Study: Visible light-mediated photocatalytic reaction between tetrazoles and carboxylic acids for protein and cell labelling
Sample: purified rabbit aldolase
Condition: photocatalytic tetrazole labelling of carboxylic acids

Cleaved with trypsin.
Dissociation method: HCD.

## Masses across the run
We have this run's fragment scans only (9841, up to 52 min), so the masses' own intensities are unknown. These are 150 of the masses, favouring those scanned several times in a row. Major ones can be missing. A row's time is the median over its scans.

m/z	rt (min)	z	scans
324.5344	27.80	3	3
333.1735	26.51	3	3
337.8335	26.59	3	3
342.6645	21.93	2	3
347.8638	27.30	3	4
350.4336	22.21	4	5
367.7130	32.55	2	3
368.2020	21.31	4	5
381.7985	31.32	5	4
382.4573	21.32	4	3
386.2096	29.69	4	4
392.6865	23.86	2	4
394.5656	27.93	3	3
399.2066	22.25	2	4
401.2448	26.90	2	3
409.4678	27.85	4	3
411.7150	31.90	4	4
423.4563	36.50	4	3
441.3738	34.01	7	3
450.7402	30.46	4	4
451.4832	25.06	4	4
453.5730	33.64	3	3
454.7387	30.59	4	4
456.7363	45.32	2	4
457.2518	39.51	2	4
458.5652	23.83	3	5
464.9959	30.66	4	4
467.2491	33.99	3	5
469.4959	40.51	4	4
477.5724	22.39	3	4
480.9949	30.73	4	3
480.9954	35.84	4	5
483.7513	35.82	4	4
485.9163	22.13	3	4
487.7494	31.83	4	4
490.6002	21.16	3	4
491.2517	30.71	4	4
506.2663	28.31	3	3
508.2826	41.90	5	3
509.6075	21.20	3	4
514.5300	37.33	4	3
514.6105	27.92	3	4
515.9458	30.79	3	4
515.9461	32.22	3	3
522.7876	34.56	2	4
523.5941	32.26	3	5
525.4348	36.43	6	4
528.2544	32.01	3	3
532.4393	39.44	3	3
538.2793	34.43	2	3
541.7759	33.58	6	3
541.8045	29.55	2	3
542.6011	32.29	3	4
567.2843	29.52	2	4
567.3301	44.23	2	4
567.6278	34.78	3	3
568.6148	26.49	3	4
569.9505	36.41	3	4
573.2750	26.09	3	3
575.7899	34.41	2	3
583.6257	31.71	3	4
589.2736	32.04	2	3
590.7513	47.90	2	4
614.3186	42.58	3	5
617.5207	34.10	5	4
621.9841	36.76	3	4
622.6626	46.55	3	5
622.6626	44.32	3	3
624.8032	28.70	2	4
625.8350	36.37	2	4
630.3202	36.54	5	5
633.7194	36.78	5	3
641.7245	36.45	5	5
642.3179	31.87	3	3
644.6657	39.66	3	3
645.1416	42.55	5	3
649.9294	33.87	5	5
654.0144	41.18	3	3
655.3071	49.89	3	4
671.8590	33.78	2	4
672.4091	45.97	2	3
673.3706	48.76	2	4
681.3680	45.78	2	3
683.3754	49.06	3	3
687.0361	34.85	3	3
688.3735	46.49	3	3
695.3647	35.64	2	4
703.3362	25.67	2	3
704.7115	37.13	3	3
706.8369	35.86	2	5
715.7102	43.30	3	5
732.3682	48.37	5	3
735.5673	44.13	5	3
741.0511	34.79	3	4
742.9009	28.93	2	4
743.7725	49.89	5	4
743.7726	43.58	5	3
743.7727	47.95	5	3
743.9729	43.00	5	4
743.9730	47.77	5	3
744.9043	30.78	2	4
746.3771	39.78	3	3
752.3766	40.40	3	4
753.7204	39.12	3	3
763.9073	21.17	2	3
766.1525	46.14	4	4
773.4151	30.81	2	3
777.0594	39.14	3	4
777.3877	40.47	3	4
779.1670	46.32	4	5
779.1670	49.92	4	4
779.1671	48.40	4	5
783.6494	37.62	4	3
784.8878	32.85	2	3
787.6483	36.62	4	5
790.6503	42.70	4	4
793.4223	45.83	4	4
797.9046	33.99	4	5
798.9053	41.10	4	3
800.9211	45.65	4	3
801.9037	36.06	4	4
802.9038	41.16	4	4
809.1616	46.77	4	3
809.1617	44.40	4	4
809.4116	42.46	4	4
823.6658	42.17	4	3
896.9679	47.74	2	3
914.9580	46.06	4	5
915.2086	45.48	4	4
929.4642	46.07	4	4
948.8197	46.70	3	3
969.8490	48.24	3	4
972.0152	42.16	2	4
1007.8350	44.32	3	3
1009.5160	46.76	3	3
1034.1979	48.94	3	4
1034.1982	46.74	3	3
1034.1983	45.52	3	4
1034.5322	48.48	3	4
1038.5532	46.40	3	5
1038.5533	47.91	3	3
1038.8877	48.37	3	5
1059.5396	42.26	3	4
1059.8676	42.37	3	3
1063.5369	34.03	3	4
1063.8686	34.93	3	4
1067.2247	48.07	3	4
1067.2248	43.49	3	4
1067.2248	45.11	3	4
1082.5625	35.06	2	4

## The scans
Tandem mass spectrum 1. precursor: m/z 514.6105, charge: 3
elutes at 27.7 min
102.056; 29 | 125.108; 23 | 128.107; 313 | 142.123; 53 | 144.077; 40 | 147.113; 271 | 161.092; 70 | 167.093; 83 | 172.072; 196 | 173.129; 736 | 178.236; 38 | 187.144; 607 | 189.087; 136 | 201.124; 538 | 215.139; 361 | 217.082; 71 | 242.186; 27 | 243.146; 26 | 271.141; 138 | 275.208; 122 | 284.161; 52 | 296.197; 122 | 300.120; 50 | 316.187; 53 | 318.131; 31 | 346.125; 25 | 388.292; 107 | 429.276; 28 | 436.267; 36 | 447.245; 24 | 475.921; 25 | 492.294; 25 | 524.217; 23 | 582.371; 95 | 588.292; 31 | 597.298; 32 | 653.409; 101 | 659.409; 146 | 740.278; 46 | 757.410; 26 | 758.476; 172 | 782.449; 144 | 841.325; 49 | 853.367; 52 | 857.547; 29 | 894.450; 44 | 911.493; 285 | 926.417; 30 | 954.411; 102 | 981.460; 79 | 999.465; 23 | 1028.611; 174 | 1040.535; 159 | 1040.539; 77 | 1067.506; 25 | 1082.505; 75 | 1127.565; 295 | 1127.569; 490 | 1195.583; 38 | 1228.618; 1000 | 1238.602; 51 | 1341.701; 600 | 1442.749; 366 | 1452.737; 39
Rank 1: VTLTSEEEAH[Carbamidomethyl]LKK
How sure: fairly high
Close rivals: nothing close
Protein: L-lactate dehydrogenase A chain (LDHA, P13491)
Peaks accounted for: immonium E = 102.056, y1 = 147.113, int TS-CO = 161.092, a2 = 173.129, int TL-CO = 187.144, int TS = 189.087, b2 = 201.124, int TL = 215.139, int SE = 217.082, int LK = 242.186, y2 = 275.208, b3-H2O = 296.197, int TSE-H2O = 300.120, int TLT = 316.187, int TSE = 318.131, int SEE = 346.125, y3 = 388.292, int H[Carbamidomethyl]LK = 436.267, y7-H2O++ = 447.245, y4 = 582.371, y5 = 653.409, y6 = 782.449, y7 = 911.493, y8 = 1040.539, y9 = 1127.569, y10 = 1228.618, y11 = 1341.701, y12 = 1442.749

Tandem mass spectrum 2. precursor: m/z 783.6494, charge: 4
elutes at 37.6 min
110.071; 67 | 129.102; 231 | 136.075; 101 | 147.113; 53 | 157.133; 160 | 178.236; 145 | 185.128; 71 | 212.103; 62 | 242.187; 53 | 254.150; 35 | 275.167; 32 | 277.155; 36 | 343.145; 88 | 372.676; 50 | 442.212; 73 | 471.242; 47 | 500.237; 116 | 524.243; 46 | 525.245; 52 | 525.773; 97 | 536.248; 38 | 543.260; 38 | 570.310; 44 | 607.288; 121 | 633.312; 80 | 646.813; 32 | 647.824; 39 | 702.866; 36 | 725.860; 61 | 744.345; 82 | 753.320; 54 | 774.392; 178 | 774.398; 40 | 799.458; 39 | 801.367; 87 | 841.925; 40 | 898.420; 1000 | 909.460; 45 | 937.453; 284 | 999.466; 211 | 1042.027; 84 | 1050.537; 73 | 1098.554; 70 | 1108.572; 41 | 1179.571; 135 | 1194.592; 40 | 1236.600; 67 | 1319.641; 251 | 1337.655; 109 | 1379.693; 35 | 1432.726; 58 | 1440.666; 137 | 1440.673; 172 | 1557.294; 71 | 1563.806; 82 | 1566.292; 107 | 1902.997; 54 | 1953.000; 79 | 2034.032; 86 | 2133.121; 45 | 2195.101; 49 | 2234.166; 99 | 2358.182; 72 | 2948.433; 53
Rank 1: ALSDHHIYLEGTLLKPNMVTPGHAC[Carbamidomethyl]TQK
How sure: high
Close rivals: nothing close
Protein: Fructose-bisphosphate aldolase A (ALDOA, P00883)
Peaks accounted for: immonium H = 110.071, y1-H2O = 129.102, immonium Y = 136.075, y1 = 147.113, a2 = 157.133, b2 = 185.128, int PN = 212.103, int LK = 242.187, b3-H2O = 254.150, y2 = 275.167, int IY = 277.155, int PNM = 343.145, y6++ = 372.676, int PNMV = 442.212, int KPNM = 471.242, y9++ = 500.237, b5 = 524.243, b9++ = 525.773, y4 = 536.248, int PNMVT = 543.260, y5 = 607.288, b13++ = 725.860, y6 = 744.345, b7 = 774.392, y7 = 801.367, y8 = 898.420, a8 = 909.460, b8 = 937.453, y9 = 999.466, b9 = 1050.537, b20-H2O++ = 1108.572, b10 = 1179.571, b11 = 1236.600, b12-H2O = 1319.641, b12 = 1337.655, b13-H2O = 1432.726, y13 = 1440.673, b14 = 1563.806, precursor++ = 1566.292, b17 = 1902.997, y18 = 1953.000, b18 = 2034.032, b19 = 2133.121, y20 = 2195.101, b20 = 2234.166, y21 = 2358.182

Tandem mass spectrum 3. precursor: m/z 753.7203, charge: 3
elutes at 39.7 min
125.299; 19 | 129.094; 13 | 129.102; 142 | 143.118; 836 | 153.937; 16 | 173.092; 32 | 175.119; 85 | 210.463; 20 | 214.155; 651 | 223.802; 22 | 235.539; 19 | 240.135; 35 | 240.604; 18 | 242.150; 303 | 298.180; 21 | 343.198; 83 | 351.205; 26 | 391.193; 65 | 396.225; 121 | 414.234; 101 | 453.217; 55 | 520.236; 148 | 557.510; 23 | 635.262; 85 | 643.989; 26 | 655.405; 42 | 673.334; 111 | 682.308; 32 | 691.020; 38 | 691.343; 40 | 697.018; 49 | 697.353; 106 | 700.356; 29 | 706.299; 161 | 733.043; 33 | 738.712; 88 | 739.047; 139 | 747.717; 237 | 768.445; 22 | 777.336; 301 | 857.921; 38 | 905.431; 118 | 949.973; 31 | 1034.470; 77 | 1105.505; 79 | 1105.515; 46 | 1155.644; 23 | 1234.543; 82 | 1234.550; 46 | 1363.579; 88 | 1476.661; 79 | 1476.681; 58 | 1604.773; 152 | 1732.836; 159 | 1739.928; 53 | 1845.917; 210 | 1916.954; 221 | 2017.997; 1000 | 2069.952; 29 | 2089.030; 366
Rank 1: [Carbamidomethyl]-LATALQKLEEAEKAADESER
How sure: fairly high
Close rivals: nothing close
Protein: Tropomyosin alpha-1 chain (TPM1, P58772) (or a close relative)
Peaks accounted for: a1 = 143.118, int AT = 173.092, y1 = 175.119, a2 = 214.155, b2 = 242.150, b3 = 343.198, y3 = 391.193, b4-H2O = 396.225, b4 = 414.234, y8++ = 453.217, y4 = 520.236, y5 = 635.262, y18+++ = 673.334, y12++ = 682.308, y19+++ = 697.018, y19+++ iso1 = 697.353, y6 = 706.299, precursor-H2O+++ = 747.717, y7 = 777.336, y15-H2O++ = 857.921, y8 = 905.431, y17-H2O++ = 949.973, y9 = 1034.470, y10 = 1105.515, y11 = 1234.550, y13 = 1476.681, y14 = 1604.773, y15 = 1732.836, b16 = 1739.928, y16 = 1845.917, y17 = 1916.954, y18 = 2017.997, y19 = 2089.030

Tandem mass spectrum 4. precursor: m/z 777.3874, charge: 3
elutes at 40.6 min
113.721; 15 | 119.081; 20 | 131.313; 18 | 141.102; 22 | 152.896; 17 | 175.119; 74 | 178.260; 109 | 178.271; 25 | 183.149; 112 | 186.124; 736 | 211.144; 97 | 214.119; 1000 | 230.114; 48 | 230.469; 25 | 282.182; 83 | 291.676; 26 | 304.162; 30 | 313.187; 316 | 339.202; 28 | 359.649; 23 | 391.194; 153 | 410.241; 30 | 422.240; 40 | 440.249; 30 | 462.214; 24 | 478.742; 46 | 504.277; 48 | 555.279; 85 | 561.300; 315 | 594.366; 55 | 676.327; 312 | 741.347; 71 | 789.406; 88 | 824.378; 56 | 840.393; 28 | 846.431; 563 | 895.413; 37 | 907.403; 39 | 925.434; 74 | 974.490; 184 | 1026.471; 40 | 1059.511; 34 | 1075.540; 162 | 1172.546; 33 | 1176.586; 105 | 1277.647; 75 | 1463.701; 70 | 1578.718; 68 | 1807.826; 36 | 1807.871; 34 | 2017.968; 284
Rank 1: GVVPLAGTDNETTTQGLDDLASR
How sure: fairly high
Close rivals: nothing close
Protein: Fructose-bisphosphate aldolase (Ald, C1LB89, Schistosoma japonicum)
Peaks accounted for: y1 = 175.119, int AGT = 230.114, int PLA = 282.182, int PLAG = 339.202, int PLAGT = 440.249, y9-H2O++ = 478.742, int PLAGTD = 555.279, y5 = 561.300, b7 = 594.366, y6 = 676.327, y7 = 789.406, y8 = 846.431, y9 = 974.490, y10 = 1075.540, y11 = 1176.586

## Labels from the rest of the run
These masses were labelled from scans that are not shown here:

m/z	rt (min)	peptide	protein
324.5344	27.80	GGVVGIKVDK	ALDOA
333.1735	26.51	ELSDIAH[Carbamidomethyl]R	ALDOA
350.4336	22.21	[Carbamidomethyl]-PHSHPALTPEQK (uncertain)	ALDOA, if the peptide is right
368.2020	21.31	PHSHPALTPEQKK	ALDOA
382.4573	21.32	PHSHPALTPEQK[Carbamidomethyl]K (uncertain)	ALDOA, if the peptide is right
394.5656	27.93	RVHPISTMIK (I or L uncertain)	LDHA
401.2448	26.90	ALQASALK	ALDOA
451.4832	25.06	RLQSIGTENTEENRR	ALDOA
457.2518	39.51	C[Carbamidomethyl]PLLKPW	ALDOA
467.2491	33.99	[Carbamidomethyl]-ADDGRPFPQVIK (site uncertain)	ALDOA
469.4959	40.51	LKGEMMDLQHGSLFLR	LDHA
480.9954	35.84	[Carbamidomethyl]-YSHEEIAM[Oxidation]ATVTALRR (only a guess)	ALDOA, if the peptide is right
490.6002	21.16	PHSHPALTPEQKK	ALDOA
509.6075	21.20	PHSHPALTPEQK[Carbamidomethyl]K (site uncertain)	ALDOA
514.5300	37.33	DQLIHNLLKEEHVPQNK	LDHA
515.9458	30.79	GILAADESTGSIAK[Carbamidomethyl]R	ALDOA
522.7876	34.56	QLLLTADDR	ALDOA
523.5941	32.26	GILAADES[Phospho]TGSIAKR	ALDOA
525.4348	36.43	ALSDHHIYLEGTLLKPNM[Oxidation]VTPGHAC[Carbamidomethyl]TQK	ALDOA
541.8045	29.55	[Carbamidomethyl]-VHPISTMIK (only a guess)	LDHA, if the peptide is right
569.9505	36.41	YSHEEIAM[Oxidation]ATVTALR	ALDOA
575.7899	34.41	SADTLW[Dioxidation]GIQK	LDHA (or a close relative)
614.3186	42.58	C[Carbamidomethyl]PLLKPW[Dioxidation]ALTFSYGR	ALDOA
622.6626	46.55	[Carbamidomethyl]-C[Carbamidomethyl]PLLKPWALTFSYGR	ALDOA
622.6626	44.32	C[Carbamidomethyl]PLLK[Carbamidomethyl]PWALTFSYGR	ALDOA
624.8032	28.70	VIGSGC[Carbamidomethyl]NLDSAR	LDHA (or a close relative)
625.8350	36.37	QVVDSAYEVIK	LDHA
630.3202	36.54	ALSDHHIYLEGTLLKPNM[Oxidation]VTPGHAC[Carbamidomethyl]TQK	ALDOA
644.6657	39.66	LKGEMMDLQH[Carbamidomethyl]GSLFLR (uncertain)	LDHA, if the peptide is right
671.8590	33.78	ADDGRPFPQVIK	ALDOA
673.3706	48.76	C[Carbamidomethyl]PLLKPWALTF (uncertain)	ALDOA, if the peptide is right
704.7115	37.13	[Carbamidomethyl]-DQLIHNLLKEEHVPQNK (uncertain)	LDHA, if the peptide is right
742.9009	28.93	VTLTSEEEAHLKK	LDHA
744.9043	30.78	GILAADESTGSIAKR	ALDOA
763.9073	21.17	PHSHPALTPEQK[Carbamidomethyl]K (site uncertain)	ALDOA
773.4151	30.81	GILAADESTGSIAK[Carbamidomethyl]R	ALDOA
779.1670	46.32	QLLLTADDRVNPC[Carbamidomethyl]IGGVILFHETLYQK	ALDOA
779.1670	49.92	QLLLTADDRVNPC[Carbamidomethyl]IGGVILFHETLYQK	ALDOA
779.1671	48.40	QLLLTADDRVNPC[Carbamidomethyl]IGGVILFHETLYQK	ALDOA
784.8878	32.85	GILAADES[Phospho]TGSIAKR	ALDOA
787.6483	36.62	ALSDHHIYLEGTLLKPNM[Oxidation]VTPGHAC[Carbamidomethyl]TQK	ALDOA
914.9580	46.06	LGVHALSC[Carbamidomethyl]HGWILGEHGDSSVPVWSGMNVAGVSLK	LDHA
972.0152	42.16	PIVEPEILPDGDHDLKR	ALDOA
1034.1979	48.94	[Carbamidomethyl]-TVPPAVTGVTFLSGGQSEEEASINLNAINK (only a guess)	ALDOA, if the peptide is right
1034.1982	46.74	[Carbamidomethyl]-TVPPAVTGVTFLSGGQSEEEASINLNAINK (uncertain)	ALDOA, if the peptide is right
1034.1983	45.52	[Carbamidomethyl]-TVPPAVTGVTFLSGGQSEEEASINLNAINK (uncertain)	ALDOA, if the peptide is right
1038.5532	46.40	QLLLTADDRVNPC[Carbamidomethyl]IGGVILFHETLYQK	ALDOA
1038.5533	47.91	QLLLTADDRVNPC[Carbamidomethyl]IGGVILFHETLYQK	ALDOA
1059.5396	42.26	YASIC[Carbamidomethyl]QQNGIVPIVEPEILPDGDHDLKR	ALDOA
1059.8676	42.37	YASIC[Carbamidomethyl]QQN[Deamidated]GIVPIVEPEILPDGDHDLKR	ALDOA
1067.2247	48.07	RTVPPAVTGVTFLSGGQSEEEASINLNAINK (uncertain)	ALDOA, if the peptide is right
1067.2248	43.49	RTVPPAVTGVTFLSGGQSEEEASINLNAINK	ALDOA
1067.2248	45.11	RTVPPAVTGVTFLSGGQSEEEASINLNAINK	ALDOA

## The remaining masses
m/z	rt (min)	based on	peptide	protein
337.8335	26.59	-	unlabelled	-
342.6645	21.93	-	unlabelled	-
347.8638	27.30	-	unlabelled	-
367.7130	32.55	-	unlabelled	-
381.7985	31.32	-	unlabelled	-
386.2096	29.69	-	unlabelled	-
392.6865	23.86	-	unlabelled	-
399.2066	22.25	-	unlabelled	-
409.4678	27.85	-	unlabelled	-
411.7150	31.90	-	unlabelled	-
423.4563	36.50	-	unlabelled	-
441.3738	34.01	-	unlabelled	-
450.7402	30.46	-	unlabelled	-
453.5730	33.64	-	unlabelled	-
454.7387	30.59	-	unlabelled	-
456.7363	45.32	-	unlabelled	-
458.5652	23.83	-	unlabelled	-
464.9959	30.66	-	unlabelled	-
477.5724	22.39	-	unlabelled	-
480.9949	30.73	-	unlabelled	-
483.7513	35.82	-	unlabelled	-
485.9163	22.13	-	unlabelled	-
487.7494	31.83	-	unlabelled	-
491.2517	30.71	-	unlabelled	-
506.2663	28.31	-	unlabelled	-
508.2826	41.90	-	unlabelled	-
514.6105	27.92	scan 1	VTLTSEEEAH[Carbamidomethyl]LKK	LDHA
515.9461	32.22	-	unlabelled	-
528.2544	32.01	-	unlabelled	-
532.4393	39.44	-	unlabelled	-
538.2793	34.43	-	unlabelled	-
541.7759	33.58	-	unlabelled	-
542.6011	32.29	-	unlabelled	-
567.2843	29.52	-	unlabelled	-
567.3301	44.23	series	likely a PEG-type polymer or detergent, one of a series with steps of C2H4O	-
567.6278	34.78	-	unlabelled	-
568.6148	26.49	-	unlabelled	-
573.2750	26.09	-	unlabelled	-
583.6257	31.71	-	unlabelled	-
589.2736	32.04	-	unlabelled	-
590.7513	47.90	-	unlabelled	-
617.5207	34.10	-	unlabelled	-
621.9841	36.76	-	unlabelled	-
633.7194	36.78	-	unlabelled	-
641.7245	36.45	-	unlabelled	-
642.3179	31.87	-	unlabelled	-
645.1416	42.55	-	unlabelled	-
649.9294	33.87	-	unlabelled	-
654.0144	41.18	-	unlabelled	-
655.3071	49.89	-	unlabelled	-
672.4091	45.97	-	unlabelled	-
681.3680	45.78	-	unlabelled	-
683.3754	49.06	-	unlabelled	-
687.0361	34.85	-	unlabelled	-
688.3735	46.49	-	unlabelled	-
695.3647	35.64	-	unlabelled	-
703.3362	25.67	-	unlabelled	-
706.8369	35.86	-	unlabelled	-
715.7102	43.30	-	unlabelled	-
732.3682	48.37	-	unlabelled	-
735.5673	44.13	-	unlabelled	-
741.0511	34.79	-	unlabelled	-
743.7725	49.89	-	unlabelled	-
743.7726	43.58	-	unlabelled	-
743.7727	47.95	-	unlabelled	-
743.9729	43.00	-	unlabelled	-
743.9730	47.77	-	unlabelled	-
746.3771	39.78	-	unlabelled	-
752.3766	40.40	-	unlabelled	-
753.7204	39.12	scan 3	[Carbamidomethyl]-LATALQKLEEAEKAADESER	TPM1 (or a close relative)
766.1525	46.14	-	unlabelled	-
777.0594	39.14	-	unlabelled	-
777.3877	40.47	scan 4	GVVPLAGTDNETTTQGLDDLASR	Ald
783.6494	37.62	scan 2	ALSDHHIYLEGTLLKPNMVTPGHAC[Carbamidomethyl]TQK	ALDOA
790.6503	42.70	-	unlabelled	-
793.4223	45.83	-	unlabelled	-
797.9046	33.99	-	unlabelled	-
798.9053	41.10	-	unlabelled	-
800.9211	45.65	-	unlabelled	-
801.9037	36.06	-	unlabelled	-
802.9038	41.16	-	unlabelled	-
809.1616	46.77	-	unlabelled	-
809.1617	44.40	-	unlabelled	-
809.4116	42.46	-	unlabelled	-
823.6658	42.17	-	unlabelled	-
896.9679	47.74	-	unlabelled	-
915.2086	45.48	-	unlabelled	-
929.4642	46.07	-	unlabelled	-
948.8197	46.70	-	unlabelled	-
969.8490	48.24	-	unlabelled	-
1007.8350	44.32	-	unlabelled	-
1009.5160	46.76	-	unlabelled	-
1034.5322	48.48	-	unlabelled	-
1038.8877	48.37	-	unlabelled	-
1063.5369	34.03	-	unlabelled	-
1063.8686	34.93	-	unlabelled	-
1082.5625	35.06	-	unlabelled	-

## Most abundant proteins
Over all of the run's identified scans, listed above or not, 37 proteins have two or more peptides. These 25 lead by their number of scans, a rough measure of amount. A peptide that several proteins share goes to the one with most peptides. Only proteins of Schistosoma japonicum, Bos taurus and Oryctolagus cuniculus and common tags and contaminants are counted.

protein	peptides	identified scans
Fructose-bisphosphate aldolase A (ALDOA, P00883)	146	965
L-lactate dehydrogenase A chain (LDHA, P13491)	79	293
Tropomyosin alpha-1 chain (TPM1, P58772)	62	150
Tropomyosin beta chain (TPM2, P58776)	25	47
Pyruvate kinase PKM (PKM, P11974)	25	35
Glutathione S-transferase (GSTM3, G1T0R9)	19	22
Peroxiredoxin-1 (PRDX1, G1SQ02)	15	17
Heat shock cognate 71 kDa protein (HSPA8, P19120, Bos taurus)	14	17
Creatine kinase M-type (CKM, P00563)	15	16
UTP--glucose-1-phosphate uridylyltransferase (UGP2, G1TI71)	13	14
Albumin (ALB, P49065)	11	12
Streptavidin (P22629, Streptomyces avidinii), a common contaminant	3	12
Phosphoglycerate mutase (PGAM2, G1U7S4)	9	11
Glucose-6-phosphate isomerase (GPI, Q9N1E2)	9	9
Keratin, type II cytoskeletal 1 (KRT1, P04264, Homo sapiens), a common contaminant	9	9
Tropomyosin alpha-3 chain (TPM3, Q5KR47, Bos taurus)	8	9
Myomesin-1 (MYOM1, A0A5F9D6W1)	8	9
Fructose-bisphosphate aldolase (Ald, C1LB89, Schistosoma japonicum)	3	9
Trypsin (P00761, Sus scrofa), a common contaminant	4	8
Immunoglobulin heavy constant mu (IGHM, G1THZ6)	6	6
Phosphoglucomutase-1 (PGM1, P00949)	5	5
ATP-dependent 6-phosphofructokinase, muscle type (PFKM, P00511)	4	4
Histone H2A type 1 (P0C0S9, Bos taurus)	4	4
Keratin, type I cytoskeletal 10 (KRT10, P13645, Homo sapiens), a common contaminant	4	4
Alpha-2-macroglobulin (A2M, G1SQ70)	4	4